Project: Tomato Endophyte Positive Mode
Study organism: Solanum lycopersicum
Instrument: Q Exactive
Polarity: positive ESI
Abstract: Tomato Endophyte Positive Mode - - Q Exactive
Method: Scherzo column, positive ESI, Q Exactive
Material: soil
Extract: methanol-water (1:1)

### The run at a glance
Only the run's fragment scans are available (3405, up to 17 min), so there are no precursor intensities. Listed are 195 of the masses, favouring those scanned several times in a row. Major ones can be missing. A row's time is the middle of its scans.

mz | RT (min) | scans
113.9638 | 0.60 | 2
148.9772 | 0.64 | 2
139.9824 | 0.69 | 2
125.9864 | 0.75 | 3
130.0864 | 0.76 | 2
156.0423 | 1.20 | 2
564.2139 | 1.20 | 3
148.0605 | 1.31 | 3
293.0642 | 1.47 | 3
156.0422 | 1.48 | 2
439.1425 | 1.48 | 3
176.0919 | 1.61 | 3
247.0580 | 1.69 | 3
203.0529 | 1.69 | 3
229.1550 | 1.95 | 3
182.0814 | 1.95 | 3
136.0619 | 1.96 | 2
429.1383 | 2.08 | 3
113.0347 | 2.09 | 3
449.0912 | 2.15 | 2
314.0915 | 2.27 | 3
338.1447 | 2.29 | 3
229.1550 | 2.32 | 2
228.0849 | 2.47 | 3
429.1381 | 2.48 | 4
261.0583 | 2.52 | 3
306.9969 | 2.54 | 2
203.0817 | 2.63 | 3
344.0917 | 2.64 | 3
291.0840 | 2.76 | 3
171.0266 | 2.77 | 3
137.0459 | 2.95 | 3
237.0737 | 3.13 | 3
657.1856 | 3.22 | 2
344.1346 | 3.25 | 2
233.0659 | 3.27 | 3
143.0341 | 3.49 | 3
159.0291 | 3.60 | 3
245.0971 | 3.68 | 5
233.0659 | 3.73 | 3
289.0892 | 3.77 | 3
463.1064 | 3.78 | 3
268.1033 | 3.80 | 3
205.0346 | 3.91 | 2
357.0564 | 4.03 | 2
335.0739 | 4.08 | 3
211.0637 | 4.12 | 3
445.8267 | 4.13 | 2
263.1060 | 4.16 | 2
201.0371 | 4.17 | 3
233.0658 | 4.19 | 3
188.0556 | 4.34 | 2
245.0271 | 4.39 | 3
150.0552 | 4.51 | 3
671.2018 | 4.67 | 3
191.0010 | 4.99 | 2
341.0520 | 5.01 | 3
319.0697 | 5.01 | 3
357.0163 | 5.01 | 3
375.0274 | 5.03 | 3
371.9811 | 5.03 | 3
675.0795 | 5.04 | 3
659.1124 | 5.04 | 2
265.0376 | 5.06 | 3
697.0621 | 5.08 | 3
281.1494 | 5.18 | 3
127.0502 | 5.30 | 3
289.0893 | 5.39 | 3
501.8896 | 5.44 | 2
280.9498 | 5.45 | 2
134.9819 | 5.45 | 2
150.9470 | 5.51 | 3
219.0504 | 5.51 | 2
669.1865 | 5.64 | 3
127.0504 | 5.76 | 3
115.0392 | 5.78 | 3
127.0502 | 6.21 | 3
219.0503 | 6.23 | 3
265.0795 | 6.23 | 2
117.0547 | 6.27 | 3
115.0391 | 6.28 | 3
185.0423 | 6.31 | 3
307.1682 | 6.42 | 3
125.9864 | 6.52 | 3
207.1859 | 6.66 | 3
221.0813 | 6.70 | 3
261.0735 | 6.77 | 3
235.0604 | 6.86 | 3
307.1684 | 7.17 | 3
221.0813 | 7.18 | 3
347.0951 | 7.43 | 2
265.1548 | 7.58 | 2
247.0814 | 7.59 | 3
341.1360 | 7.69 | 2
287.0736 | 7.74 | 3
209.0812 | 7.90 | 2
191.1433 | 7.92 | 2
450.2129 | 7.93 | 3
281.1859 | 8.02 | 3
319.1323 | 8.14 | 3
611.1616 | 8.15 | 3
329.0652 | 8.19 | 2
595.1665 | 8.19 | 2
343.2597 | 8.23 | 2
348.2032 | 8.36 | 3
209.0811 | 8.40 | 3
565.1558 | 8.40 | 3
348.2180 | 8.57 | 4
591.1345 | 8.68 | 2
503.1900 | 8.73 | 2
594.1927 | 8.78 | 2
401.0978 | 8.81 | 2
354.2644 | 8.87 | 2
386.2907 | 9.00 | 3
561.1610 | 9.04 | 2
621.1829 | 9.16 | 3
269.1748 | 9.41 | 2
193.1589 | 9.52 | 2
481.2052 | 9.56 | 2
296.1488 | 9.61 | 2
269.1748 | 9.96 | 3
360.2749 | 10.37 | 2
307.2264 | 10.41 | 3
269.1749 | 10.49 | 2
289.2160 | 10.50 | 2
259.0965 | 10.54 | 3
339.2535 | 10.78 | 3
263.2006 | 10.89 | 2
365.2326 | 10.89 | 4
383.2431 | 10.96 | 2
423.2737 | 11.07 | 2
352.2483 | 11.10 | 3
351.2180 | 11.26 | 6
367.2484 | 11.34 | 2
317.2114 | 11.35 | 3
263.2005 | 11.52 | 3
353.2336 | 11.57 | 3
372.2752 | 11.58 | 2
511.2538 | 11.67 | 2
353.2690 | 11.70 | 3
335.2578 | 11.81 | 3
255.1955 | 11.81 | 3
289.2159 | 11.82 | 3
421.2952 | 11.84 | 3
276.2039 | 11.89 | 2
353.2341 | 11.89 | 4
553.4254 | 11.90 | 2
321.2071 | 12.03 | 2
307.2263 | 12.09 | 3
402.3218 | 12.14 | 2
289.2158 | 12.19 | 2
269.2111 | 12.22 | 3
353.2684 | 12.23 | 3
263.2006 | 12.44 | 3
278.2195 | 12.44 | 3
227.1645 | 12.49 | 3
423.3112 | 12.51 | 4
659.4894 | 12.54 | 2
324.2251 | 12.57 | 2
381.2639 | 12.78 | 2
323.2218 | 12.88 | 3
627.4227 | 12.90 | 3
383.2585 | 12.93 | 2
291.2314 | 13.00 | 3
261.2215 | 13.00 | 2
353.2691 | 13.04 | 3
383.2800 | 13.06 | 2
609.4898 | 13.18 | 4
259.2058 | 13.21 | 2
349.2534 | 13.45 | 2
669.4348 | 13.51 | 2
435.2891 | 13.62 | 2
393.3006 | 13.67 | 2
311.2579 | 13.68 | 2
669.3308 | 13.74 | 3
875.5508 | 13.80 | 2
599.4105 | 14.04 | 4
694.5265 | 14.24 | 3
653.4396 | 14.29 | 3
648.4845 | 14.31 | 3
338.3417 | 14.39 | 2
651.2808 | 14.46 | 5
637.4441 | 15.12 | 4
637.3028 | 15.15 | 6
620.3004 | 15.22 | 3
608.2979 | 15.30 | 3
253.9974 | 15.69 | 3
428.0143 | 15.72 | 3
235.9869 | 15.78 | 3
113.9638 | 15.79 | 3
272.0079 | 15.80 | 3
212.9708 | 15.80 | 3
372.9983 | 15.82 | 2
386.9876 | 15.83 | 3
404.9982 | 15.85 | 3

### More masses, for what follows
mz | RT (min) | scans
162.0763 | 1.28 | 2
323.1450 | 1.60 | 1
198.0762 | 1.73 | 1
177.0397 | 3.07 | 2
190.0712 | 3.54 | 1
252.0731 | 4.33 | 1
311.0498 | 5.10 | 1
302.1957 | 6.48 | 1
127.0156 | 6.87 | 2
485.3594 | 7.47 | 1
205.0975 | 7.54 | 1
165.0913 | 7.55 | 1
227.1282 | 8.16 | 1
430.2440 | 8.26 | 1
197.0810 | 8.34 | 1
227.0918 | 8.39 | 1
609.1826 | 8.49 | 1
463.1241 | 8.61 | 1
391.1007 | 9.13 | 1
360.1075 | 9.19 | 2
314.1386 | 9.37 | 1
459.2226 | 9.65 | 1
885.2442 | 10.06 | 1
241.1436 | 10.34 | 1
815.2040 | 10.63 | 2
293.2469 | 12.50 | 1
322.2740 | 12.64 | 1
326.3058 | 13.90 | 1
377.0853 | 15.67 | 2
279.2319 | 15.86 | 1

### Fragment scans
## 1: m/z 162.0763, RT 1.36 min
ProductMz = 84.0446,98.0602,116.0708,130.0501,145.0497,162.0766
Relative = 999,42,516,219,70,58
[M+H]+, C6H11NO4, COC(=O)CCC(N)C(=O)O, Glutamic acid gamma methyl ester [level 2].
Peak formulas, by exact mass: m/z 162.0766 C6H12NO4+ precursor; m/z 145.0497 C6H9O4+ (NH3 lost); m/z 130.0501 C5H8NO3+ (CH4O lost); m/z 116.0708 C5H10NO2+ (CH2O2 lost); m/z 98.0602 C5H8NO+ (CH2O2 + H2O lost); m/z 84.0446 C4H6NO+ (C2H6O3 lost)

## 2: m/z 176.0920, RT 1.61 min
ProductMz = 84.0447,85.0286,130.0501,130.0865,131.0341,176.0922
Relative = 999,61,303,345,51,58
Likely Poly(gamma-ethyl L-glutamate), CCOC(=O)CCC(N)C(=O)O (C7H13NO4, [M+H]+). (p = 0.77). Class: Carboxylic acids and derivatives.
Peak formulas, by exact mass: m/z 176.0922 C7H14NO4+ precursor; m/z 131.0341 C5H7O4+ (C2H7N lost); m/z 130.0865 C6H12NO2+ (CH2O2 lost); m/z 130.0501 C5H8NO3+ (C2H6O lost); m/z 85.0286 C4H5O2+ (C3H9NO2 lost); m/z 84.0447 C4H6NO+ (C3H8O3 lost)
Structure candidates for C7H13NO4 [M+H]+, most likely first: Poly(gamma-ethyl L-glutamate), CCOC(=O)CCC(N)C(=O)O (77%); none of these (23%)

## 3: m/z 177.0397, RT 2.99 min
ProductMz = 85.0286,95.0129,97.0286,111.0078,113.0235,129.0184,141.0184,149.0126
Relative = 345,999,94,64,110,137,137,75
Putatively Ascorbic acid (C6H8O6, [M+H]+): OCC(O)C1OC(=O)C(O)=C1O The isomer OCC(O)c1oc(O)c(O)c1O fits about as well.
Peak formulas, by exact mass: m/z 141.0184 C6H5O4+ (2 H2O lost); m/z 129.0184 C5H5O4+ (CH4O2 lost); m/z 113.0235 C5H5O3+ (CH2O2 + H2O lost); m/z 111.0078 C5H3O3+; m/z 97.0286 C5H5O2+ (CH4O4 lost); m/z 95.0129 C5H3O2+; m/z 85.0286 C4H5O2+ (C2H4O4 lost)

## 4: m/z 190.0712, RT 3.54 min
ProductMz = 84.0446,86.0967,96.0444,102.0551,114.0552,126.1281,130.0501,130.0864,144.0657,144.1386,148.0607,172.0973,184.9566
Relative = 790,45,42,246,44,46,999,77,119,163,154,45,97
[M+H]+ of C7H11NO5; best candidate, uncertain: N-acetyl-dl-glutamic acid, CC(=O)NC(CCC(=O)O)C(=O)O. (p = 0.64).
Peak formulas, by exact mass: m/z 148.0607 C5H10NO4+ (C2H2O lost); m/z 144.0657 C6H10NO3+ (CH2O2 lost); m/z 130.0501 C5H8NO3+ (C2H4O2 lost); m/z 114.0552 C5H8NO2+ (C2H4O3 lost); m/z 102.0551 C4H8NO2+ (C3H4O3 lost); m/z 96.0444 C5H6NO+ (C2H6O4 lost); m/z 84.0446 C4H6NO+
Structure candidates for C7H11NO5 [M+H]+, most likely first: N-acetyl-dl-glutamic acid, CC(=O)NC(CCC(=O)O)C(=O)O (64%); none of these (36%)

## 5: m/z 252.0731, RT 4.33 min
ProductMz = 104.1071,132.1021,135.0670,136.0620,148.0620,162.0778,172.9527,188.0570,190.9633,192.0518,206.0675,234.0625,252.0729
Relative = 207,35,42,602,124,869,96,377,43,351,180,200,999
[M+H]+ of C9H9N5O4; best candidate, uncertain: 2-(9H-purin-6-ylamino)butanedioic acid, O=C(O)CC(Nc1ncnc2[nH]cnc12)C(=O)O. (p = 0.59).
Peak formulas, by exact mass: m/z 252.0729 C9H10N5O4+ precursor; m/z 234.0625 C9H8N5O3+ (H2O lost); m/z 206.0675 C8H8N5O2+ (CH2O2 lost); m/z 192.0518 C7H6N5O2+ (C2H4O2 lost); m/z 188.0570 C8H6N5O+ (CH2O2 + H2O lost); m/z 162.0778 C7H8N5+ (C2H2O4 lost); m/z 148.0620 C6H6N5+; m/z 136.0620 C5H6N5+; m/z 135.0670 C6H7N4+
Structure candidates for C9H9N5O4 [M+H]+, most likely first: 2-(9H-purin-6-ylamino)butanedioic acid, O=C(O)CC(Nc1ncnc2[nH]cnc12)C(=O)O (59%); none of these (41%)

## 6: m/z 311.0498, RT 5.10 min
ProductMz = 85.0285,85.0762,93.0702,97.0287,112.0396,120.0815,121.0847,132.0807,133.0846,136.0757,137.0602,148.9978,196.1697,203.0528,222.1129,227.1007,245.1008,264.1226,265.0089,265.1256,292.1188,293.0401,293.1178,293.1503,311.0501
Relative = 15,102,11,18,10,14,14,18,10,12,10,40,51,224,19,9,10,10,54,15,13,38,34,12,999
[M+Na]+ of C8H17O9P; best candidate, uncertain: ethyl (2,3,4,5,6-pentahydroxycyclohexyl) hydrogen phosphate, CCOP(=O)(O)OC1C(O)C(O)C(O)C(O)C1O. This ion alone may not settle the call. (p = 0.55).
Peak formulas, by exact mass: m/z 311.0501 C8H17NaO9P+ precursor; m/z 293.0401 C8H15NaO8P+ (H2O lost); m/z 265.0089 C6H11NaO8P+ (C2H6O lost); m/z 203.0528 C6H12NaO6+; m/z 148.9978 C2H7NaO4P+; m/z 137.0602 C8H9O2+; m/z 97.0287 C5H5O2+; m/z 93.0702 C7H9+; m/z 85.0285 C4H5O2+

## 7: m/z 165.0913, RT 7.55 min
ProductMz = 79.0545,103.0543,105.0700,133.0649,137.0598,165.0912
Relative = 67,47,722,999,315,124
Putatively Isoeugenol (C10H12O2, [M+H]+): CC=Cc1ccc(O)c(OC)c1.
Peak formulas, by exact mass: m/z 165.0912 C10H13O2+ precursor; m/z 137.0598 C8H9O2+ (C2H4 lost); m/z 133.0649 C9H9O+ (CH4O lost); m/z 105.0700 C8H9+ (C2H4O2 lost)

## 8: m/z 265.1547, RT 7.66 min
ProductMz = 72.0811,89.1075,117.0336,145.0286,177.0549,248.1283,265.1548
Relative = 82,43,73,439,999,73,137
[M+H]+, C14H20N2O3, c1(OC)cc(C=CC(=O)NCCCCN)ccc1O, Feruloylputrescine [level 2].
Peak formulas, by exact mass: m/z 265.1548 C14H21N2O3+ precursor; m/z 248.1283 C14H18NO3+ (NH3 lost); m/z 177.0549 C10H9O3+ feruloyl acylium; m/z 145.0286 C9H5O2+; m/z 117.0336 C8H5O+; m/z 89.1075 C4H13N2+ (piece *NCCCCN); m/z 72.0811 C4H10N+ (piece *CCCCN)

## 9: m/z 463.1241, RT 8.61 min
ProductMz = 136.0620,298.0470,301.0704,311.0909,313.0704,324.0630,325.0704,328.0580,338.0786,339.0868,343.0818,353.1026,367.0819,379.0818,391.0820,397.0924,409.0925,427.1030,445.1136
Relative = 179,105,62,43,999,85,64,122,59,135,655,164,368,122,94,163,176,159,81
C22H22O11, seen as [M+H]+. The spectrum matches Isoscoparin, COc1cc(-c2cc(=O)c3c(O)c(C4OC(CO)C(O)C(O)C4O)c(O)cc3o2)ccc1O (MSI level 2).
Peak formulas, by exact mass: m/z 445.1136 C22H21O10+ (H2O lost); m/z 427.1030 C22H19O9+ (2 H2O lost); m/z 409.0925 C22H17O8+ (3 H2O lost); m/z 397.0924 C21H17O8+; m/z 391.0820 C22H15O7+; m/z 379.0818 C21H15O7+; m/z 367.0819 C20H15O7+; m/z 353.1026 C20H17O6+; m/z 343.0818 C18H15O7+; m/z 339.0868 C19H15O6+; m/z 328.0580 C17H12O7+•; m/z 325.0704 C18H13O6+; m/z 313.0704 C17H13O6+; m/z 311.0909 C18H15O5+; m/z 301.0704 C16H13O6+ (piece *c1c(O)cc2oc(-c3ccc(O)c(OC)c3)cc(=O)c2c1O); m/z 298.0470 C16H10O6+•

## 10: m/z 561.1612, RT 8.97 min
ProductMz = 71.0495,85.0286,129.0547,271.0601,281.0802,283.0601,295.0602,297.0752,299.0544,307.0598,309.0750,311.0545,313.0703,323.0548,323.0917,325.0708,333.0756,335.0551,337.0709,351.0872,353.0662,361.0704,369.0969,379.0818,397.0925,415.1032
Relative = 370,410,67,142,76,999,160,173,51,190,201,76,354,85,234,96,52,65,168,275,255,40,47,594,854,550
Likely cassiaoccidentalin A, CC1OC(c2c(O)cc3oc(-c4ccc(O)cc4)cc(=O)c3c2O)C(OC2OC(C)C(O)C(O)C2O)C(=O)C1O or a close isomer (C27H28O13, [M+H]+). (p = 0.90).
Peak formulas, by exact mass: m/z 415.1032 C21H19O9+; m/z 397.0925 C21H17O8+; m/z 379.0818 C21H15O7+; m/z 369.0969 C20H17O7+; m/z 353.0662 C19H13O7+; m/z 351.0872 C20H15O6+; m/z 337.0709 C19H13O6+; m/z 335.0551 C19H11O6+; m/z 333.0756 C20H13O5+; m/z 325.0708 C18H13O6+; m/z 323.0917 C19H15O5+; m/z 323.0548 C18H11O6+; m/z 313.0703 C17H13O6+; m/z 311.0545 C17H11O6+; m/z 309.0750 C18H13O5+; m/z 307.0598 C18H11O5+; m/z 299.0544 C16H11O6+; m/z 297.0752 C17H13O5+; m/z 295.0602 C17H11O5+; m/z 283.0601 C16H11O5+; m/z 281.0802 C17H13O4+; m/z 271.0601 C15H11O5+; m/z 129.0547 C6H9O3+; m/z 85.0286 C4H5O2+; m/z 71.0495 C4H7O+
Structure candidates for C27H28O13 [M+H]+, most likely first: cassiaoccidentalin A, CC1OC(c2c(O)cc3oc(-c4ccc(O)cc4)cc(=O)c3c2O)C(OC2OC(C)C(O)C(O)C2O)C(=O)C1O (16%); CC1OC(c2c(O)cc(O)c3c(=O)cc(-c4ccc(O)cc4)oc23)C(OC2OC(C)C(O)C(O)C2O)C(=O)C1O (4%); none of these (80%)

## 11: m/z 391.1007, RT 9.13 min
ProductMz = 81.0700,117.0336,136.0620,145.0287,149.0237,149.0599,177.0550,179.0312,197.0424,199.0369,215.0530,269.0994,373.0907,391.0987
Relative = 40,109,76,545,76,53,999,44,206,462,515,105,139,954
Level 3: C17H20O9 | [M+Na]+ | 3-O-Feruloylquinic acid or isomer | COc1cc(C=CC(=O)OC2CC(O)(C(=O)O)CC(O)C2O)ccc1O Could also be 4-Feruloylquinic acid (COc1cc(C=CC(=O)OC2C(O)CC(O)(C(=O)O)CC2O)ccc1O).
Peak formulas, by exact mass: m/z 391.0987 C17H20NaO9+ precursor; m/z 373.0907 C17H18NaO8+ (H2O lost); m/z 215.0530 C7H12NaO6+; m/z 199.0369 C10H8NaO3+; m/z 197.0424 C7H10NaO5+; m/z 179.0312 C7H8NaO4+; m/z 177.0550 C10H9O3+; m/z 149.0237 C8H5O3+; m/z 145.0287 C9H5O2+; m/z 81.0700 C6H9+

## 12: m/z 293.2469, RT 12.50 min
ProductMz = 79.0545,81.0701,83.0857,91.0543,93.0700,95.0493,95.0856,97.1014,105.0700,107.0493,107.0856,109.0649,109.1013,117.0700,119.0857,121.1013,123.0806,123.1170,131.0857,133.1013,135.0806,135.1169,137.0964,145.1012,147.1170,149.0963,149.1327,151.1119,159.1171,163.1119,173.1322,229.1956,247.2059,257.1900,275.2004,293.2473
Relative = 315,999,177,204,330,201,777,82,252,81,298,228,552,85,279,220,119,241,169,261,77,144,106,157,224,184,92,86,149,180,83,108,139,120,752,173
A weak lead: FA 18:3 methyl ester, C19H32O2, [M+H]+. (p = 0.77).
Peak formulas, by exact mass: m/z 293.2473 C19H33O2+ precursor; m/z 247.2059 C17H27O+ (C2H6O lost); m/z 229.1956 C17H25+; m/z 163.1119 C11H15O+; m/z 159.1171 C12H15+; m/z 151.1119 C10H15O+; m/z 149.1327 C11H17+; m/z 149.0963 C10H13O+; m/z 147.1170 C11H15+; m/z 145.1012 C11H13+; m/z 137.0964 C9H13O+; m/z 135.1169 C10H15+; m/z 135.0806 C9H11O+; m/z 133.1013 C10H13+; m/z 131.0857 C10H11+; m/z 123.1170 C9H15+; m/z 123.0806 C8H11O+; m/z 121.1013 C9H13+; m/z 119.0857 C9H11+; m/z 117.0700 C9H9+; m/z 109.1013 C8H13+; m/z 109.0649 C7H9O+; m/z 107.0856 C8H11+; m/z 107.0493 C7H7O+; m/z 105.0700 C8H9+; m/z 97.1014 C7H13+; m/z 95.0856 C7H11+; m/z 95.0493 C6H7O+; m/z 93.0700 C7H9+; m/z 91.0543 C7H7+; m/z 83.0857 C6H11+; m/z 81.0701 C6H9+; m/z 79.0545 C6H7+

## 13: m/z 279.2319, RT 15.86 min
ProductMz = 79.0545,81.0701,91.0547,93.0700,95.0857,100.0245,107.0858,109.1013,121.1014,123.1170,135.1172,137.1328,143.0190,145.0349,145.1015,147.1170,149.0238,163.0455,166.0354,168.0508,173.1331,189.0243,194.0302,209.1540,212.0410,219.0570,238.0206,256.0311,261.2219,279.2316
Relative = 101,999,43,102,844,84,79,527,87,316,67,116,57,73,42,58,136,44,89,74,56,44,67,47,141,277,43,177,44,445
Likely the lipid FA 18:3 (C18H30O2, [M+H]+). (p = 0.80).
Peak formulas, by exact mass: m/z 279.2316 C18H31O2+ precursor; m/z 261.2219 C18H29O+ (H2O lost); m/z 209.1540 C13H21O2+ (C5H10 lost); m/z 147.1170 C11H15+; m/z 145.1015 C11H13+; m/z 137.1328 C10H17+; m/z 135.1172 C10H15+; m/z 123.1170 C9H15+; m/z 121.1014 C9H13+; m/z 109.1013 C8H13+; m/z 107.0858 C8H11+; m/z 95.0857 C7H11+; m/z 93.0700 C7H9+; m/z 91.0547 C7H7+; m/z 81.0701 C6H9+; m/z 79.0545 C6H7+

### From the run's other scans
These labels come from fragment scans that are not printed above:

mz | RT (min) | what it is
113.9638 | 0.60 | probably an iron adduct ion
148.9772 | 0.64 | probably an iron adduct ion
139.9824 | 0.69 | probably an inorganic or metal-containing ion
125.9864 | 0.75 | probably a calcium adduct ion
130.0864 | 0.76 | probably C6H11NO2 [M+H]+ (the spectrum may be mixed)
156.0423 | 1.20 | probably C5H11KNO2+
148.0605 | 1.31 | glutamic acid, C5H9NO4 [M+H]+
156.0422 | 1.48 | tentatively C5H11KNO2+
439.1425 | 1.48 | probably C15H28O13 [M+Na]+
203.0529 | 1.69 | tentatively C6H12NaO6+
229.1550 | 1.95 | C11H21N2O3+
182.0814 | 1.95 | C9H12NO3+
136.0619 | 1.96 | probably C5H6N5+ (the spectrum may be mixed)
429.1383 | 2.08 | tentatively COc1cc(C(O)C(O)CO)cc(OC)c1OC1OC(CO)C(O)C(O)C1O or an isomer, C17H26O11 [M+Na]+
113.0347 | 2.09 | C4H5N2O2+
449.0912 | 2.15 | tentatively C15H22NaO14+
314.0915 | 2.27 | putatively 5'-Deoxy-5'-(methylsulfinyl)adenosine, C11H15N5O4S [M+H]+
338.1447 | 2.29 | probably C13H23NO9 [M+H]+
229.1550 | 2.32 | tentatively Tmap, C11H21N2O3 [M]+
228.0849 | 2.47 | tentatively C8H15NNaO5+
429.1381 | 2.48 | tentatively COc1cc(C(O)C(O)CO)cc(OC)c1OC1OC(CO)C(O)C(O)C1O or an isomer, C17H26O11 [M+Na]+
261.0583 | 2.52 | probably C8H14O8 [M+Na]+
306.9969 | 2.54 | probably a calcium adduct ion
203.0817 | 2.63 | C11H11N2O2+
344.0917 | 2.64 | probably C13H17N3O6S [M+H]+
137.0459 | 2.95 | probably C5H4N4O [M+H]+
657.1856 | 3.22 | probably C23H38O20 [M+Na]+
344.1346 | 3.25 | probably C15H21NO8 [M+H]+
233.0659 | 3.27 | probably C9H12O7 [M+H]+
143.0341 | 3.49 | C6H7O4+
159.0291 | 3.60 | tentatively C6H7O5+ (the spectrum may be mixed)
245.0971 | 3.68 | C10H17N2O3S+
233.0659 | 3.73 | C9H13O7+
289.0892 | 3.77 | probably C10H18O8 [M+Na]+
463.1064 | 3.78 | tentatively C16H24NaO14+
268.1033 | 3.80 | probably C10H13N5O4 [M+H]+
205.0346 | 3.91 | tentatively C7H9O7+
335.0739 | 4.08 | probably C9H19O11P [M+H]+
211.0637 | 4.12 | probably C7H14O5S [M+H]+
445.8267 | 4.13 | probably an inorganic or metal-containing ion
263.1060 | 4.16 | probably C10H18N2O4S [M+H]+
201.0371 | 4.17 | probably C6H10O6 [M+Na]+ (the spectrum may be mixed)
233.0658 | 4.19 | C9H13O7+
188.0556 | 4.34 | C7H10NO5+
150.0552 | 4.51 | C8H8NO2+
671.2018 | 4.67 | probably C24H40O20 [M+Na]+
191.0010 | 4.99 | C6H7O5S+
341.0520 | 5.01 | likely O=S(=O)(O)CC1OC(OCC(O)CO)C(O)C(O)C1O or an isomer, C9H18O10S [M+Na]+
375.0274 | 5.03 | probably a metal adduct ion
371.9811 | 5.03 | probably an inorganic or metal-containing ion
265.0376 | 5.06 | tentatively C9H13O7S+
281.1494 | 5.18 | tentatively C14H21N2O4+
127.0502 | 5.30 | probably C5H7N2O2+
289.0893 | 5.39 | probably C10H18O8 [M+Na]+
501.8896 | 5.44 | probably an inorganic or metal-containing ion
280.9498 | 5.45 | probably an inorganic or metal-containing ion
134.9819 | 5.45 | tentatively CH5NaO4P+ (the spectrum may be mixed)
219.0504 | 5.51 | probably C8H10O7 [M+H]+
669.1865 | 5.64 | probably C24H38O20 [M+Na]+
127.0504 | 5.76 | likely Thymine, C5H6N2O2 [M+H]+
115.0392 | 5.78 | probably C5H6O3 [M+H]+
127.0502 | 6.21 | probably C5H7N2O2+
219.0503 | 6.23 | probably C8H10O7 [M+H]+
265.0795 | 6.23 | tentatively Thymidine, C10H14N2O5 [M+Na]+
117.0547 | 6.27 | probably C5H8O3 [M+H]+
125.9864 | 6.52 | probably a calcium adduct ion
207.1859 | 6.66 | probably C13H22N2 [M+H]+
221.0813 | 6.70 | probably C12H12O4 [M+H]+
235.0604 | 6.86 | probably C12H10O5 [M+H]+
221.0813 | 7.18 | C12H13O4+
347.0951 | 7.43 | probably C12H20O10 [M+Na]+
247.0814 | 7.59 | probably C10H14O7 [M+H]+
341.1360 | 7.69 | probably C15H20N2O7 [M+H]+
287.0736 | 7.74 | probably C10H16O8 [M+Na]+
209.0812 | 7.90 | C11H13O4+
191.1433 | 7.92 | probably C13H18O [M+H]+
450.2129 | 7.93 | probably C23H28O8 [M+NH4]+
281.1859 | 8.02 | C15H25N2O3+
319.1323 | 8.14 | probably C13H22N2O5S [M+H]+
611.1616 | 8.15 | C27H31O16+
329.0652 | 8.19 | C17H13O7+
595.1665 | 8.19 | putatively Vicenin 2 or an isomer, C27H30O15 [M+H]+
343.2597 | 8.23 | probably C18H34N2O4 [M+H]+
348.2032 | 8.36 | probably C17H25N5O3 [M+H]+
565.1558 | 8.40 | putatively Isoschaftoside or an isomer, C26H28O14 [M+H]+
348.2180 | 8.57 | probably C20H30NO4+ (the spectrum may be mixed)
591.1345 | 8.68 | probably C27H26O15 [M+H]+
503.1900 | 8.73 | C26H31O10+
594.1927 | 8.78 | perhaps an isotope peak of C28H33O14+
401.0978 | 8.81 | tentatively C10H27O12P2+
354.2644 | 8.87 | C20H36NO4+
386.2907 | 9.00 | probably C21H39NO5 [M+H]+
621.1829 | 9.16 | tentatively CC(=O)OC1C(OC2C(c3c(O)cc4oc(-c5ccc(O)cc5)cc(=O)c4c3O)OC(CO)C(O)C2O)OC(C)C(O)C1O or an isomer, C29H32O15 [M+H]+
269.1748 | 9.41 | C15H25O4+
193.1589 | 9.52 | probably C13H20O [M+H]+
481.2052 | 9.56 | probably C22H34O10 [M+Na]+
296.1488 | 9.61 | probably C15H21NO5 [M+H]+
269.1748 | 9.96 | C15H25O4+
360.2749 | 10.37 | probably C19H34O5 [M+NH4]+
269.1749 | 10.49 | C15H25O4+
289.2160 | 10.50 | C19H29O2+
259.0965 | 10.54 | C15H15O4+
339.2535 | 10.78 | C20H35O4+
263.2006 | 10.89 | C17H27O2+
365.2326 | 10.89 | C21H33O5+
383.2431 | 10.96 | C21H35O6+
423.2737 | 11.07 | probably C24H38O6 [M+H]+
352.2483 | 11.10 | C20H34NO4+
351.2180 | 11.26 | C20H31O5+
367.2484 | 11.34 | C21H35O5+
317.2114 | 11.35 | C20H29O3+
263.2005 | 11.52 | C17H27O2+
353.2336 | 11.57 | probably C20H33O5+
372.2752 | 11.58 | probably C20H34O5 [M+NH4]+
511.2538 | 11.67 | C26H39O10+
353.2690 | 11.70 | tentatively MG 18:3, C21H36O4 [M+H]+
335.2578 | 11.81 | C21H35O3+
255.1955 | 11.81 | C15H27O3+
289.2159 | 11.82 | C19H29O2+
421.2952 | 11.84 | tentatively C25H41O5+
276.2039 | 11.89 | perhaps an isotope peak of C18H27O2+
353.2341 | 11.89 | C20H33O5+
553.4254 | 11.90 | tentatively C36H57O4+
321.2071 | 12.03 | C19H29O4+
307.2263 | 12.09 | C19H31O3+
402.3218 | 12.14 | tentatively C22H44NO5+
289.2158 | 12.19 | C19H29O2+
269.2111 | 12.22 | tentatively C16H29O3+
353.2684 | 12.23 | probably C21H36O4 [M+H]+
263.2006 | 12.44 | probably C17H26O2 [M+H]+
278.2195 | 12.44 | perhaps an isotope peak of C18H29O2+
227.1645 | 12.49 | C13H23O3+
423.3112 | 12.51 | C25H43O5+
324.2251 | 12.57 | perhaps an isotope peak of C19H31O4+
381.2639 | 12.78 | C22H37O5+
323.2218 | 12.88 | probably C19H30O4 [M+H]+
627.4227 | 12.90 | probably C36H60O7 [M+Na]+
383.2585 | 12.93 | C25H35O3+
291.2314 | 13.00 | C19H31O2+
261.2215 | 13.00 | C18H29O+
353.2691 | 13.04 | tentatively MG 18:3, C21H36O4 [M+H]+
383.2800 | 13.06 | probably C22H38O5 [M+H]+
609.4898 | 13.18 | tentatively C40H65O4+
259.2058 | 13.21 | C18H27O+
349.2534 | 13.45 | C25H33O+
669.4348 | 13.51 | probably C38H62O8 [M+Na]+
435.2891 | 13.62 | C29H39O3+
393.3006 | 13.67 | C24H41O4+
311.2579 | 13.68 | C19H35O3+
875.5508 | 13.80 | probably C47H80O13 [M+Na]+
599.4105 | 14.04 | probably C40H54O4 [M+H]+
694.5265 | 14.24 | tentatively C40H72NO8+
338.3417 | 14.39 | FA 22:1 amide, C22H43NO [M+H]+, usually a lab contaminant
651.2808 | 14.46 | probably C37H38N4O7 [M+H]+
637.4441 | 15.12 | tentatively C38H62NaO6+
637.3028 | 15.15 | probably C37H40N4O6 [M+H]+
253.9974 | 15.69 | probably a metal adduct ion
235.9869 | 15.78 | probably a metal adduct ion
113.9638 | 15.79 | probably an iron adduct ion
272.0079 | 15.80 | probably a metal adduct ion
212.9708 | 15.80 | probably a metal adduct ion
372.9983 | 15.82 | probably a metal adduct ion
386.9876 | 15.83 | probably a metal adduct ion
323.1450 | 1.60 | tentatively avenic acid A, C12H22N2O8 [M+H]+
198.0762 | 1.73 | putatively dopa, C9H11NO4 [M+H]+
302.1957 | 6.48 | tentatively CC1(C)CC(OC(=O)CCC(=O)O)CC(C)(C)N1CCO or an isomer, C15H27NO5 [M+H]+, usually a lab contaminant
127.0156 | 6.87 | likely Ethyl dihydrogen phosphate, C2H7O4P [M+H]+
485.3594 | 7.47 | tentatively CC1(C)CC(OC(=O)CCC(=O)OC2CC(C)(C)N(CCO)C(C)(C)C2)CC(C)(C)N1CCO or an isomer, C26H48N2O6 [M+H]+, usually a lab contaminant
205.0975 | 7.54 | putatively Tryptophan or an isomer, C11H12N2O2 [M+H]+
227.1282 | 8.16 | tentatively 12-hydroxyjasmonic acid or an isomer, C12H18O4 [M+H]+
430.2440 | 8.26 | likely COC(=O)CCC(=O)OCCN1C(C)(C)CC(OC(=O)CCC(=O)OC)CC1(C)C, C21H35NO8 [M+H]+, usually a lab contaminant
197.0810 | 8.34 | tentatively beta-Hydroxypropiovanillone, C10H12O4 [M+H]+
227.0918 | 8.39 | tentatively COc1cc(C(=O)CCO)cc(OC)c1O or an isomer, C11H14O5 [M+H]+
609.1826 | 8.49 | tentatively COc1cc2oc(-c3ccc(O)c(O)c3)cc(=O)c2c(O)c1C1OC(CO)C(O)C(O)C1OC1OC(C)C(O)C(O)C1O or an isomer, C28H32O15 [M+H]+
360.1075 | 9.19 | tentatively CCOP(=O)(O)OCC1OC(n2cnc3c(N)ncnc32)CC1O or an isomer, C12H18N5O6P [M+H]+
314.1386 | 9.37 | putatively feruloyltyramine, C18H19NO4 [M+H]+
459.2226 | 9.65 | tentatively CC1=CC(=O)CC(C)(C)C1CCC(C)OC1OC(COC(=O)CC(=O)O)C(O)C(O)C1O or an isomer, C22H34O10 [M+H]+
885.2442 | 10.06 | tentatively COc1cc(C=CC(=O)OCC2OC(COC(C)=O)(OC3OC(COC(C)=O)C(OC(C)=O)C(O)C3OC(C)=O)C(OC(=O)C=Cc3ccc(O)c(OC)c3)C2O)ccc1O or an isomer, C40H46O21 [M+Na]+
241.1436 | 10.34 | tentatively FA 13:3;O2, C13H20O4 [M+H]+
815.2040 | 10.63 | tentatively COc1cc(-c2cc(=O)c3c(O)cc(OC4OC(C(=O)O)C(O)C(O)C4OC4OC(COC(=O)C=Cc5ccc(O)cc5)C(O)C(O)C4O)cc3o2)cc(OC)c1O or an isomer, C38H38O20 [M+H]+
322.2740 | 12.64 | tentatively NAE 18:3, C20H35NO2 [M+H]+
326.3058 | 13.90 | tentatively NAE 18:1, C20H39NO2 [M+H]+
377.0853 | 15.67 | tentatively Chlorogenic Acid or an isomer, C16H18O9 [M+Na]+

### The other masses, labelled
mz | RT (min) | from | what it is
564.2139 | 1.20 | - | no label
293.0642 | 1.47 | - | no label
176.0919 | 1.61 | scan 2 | likely Poly(gamma-ethyl L-glutamate), C7H13NO4 [M+H]+
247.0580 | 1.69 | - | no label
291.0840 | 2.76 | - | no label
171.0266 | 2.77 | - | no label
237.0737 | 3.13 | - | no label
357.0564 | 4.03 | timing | probably [M+Na]+ of the molecule that gives 335.0739 (C9H19O11P)
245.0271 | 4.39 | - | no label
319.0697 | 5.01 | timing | probably [M+H]+ of the molecule that gives 341.0520 (likely O=S(=O)(O)CC1OC(OCC(O)CO)C(O)C(O)C1O or an isomer)
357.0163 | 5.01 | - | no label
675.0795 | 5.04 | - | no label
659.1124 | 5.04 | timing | probably [2M+Na]+ of the molecule that gives 341.0520 (likely O=S(=O)(O)CC1OC(OCC(O)CO)C(O)C(O)C1O or an isomer)
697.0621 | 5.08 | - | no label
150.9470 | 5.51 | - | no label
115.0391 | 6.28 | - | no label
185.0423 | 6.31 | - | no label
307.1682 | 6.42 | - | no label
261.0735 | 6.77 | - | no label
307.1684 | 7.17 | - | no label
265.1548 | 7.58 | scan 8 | putatively Feruloylputrescine, C14H20N2O3 [M+H]+
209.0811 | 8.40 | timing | probably [M+H-H2O]+ of the molecule that gives 227.0918 (tentatively COc1cc(C(=O)CCO)cc(OC)c1O or an isomer)
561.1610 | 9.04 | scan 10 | likely cassiaoccidentalin A or an isomer, C27H28O13 [M+H]+
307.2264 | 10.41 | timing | probably [M+H-2H2O]+ of the molecule that gives 360.2749 (C19H34O5)
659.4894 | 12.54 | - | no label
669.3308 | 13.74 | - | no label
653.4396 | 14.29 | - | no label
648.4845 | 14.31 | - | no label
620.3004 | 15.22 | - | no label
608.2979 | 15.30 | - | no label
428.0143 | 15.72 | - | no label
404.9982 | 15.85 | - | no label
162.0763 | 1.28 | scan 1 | putatively Glutamic acid gamma methyl ester, C6H11NO4 [M+H]+
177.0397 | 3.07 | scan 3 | putatively Ascorbic acid or an isomer, C6H8O6 [M+H]+
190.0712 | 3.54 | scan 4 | tentatively N-acetyl-dl-glutamic acid, C7H11NO5 [M+H]+
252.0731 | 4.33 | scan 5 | tentatively 2-(9H-purin-6-ylamino)butanedioic acid, C9H9N5O4 [M+H]+
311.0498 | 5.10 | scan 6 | tentatively ethyl (2,3,4,5,6-pentahydroxycyclohexyl) hydrogen phosphate, C8H17O9P [M+Na]+
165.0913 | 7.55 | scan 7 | putatively Isoeugenol, C10H12O2 [M+H]+
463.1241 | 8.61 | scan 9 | putatively Isoscoparin, C22H22O11 [M+H]+
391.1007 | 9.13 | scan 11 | tentatively 3-O-Feruloylquinic acid or an isomer, C17H20O9 [M+Na]+
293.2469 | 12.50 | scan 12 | tentatively FA 18:3 methyl ester, C19H32O2 [M+H]+
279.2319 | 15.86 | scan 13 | likely FA 18:3, C18H30O2 [M+H]+

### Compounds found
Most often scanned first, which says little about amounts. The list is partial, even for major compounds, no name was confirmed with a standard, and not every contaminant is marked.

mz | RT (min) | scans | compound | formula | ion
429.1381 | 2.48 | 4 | tentatively COc1cc(C(O)C(O)CO)cc(OC)c1OC1OC(CO)C(O)C(O)C1O or an isomer | C17H26O11 | [M+Na]+
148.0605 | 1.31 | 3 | glutamic acid | C5H9NO4 | [M+H]+
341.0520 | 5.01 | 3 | likely O=S(=O)(O)CC1OC(OCC(O)CO)C(O)C(O)C1O or an isomer | C9H18O10S | [M+Na]+
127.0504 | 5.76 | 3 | likely Thymine | C5H6N2O2 | [M+H]+
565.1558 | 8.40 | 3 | putatively Isoschaftoside or an isomer | C26H28O14 | [M+H]+
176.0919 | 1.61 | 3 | likely Poly(gamma-ethyl L-glutamate) | C7H13NO4 | [M+H]+
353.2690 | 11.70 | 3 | tentatively MG 18:3 | C21H36O4 | [M+H]+
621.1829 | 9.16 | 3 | tentatively CC(=O)OC1C(OC2C(c3c(O)cc4oc(-c5ccc(O)cc5)cc(=O)c4c3O)OC(CO)C(O)C2O)OC(C)C(O)C1O or an isomer | C29H32O15 | [M+H]+
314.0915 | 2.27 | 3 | putatively 5'-Deoxy-5'-(methylsulfinyl)adenosine | C11H15N5O4S | [M+H]+
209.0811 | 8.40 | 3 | tentatively COc1cc(C(=O)CCO)cc(OC)c1O or an isomer | C11H14O5 | probably [M+H-H2O]+
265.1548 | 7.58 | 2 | putatively Feruloylputrescine | C14H20N2O3 | [M+H]+
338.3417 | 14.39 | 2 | FA 22:1 amide, usually a lab contaminant | C22H43NO | [M+H]+
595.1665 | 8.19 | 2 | putatively Vicenin 2 or an isomer | C27H30O15 | [M+H]+
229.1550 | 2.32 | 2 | tentatively Tmap | C11H21N2O3 | [M]+
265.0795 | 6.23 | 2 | tentatively Thymidine | C10H14N2O5 | [M+Na]+
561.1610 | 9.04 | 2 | likely cassiaoccidentalin A or an isomer | C27H28O13 | [M+H]+
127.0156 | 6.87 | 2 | likely Ethyl dihydrogen phosphate | C2H7O4P | [M+H]+
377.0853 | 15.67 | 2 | tentatively Chlorogenic Acid or an isomer | C16H18O9 | [M+Na]+
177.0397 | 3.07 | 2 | putatively Ascorbic acid or an isomer | C6H8O6 | [M+H]+
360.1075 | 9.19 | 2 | tentatively CCOP(=O)(O)OCC1OC(n2cnc3c(N)ncnc32)CC1O or an isomer | C12H18N5O6P | [M+H]+
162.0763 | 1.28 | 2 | putatively Glutamic acid gamma methyl ester | C6H11NO4 | [M+H]+
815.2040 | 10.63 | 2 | tentatively COc1cc(-c2cc(=O)c3c(O)cc(OC4OC(C(=O)O)C(O)C(O)C4OC4OC(COC(=O)C=Cc5ccc(O)cc5)C(O)C(O)C4O)cc3o2)cc(OC)c1O or an isomer | C38H38O20 | [M+H]+
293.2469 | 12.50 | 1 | tentatively FA 18:3 methyl ester | C19H32O2 | [M+H]+
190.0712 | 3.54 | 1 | tentatively N-acetyl-dl-glutamic acid | C7H11NO5 | [M+H]+
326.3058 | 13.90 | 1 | tentatively NAE 18:1 | C20H39NO2 | [M+H]+
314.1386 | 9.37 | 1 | putatively feruloyltyramine | C18H19NO4 | [M+H]+
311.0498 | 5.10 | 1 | tentatively ethyl (2,3,4,5,6-pentahydroxycyclohexyl) hydrogen phosphate | C8H17O9P | [M+Na]+
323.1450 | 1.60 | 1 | tentatively avenic acid A | C12H22N2O8 | [M+H]+
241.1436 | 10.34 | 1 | tentatively FA 13:3;O2 | C13H20O4 | [M+H]+
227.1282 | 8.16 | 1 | tentatively 12-hydroxyjasmonic acid or an isomer | C12H18O4 | [M+H]+
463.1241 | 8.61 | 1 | putatively Isoscoparin | C22H22O11 | [M+H]+
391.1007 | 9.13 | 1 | tentatively 3-O-Feruloylquinic acid or an isomer | C17H20O9 | [M+Na]+
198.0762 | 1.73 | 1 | putatively dopa | C9H11NO4 | [M+H]+
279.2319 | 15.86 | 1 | likely FA 18:3 | C18H30O2 | [M+H]+
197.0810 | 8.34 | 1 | tentatively beta-Hydroxypropiovanillone | C10H12O4 | [M+H]+
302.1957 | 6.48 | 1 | tentatively CC1(C)CC(OC(=O)CCC(=O)O)CC(C)(C)N1CCO or an isomer, usually a lab contaminant | C15H27NO5 | [M+H]+
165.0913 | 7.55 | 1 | putatively Isoeugenol | C10H12O2 | [M+H]+
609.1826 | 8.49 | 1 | tentatively COc1cc2oc(-c3ccc(O)c(O)c3)cc(=O)c2c(O)c1C1OC(CO)C(O)C(O)C1OC1OC(C)C(O)C(O)C1O or an isomer | C28H32O15 | [M+H]+
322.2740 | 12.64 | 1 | tentatively NAE 18:3 | C20H35NO2 | [M+H]+
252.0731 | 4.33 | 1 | tentatively 2-(9H-purin-6-ylamino)butanedioic acid | C9H9N5O4 | [M+H]+
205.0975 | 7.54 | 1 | putatively Tryptophan or an isomer | C11H12N2O2 | [M+H]+
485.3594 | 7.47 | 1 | tentatively CC1(C)CC(OC(=O)CCC(=O)OC2CC(C)(C)N(CCO)C(C)(C)C2)CC(C)(C)N1CCO or an isomer, usually a lab contaminant | C26H48N2O6 | [M+H]+
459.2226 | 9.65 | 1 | tentatively CC1=CC(=O)CC(C)(C)C1CCC(C)OC1OC(COC(=O)CC(=O)O)C(O)C(O)C1O or an isomer | C22H34O10 | [M+H]+
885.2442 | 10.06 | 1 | tentatively COc1cc(C=CC(=O)OCC2OC(COC(C)=O)(OC3OC(COC(C)=O)C(OC(C)=O)C(O)C3OC(C)=O)C(OC(=O)C=Cc3ccc(O)c(OC)c3)C2O)ccc1O or an isomer | C40H46O21 | [M+Na]+
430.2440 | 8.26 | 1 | likely COC(=O)CCC(=O)OCCN1C(C)(C)CC(OC(=O)CCC(=O)OC)CC1(C)C, usually a lab contaminant | C21H35NO8 | [M+H]+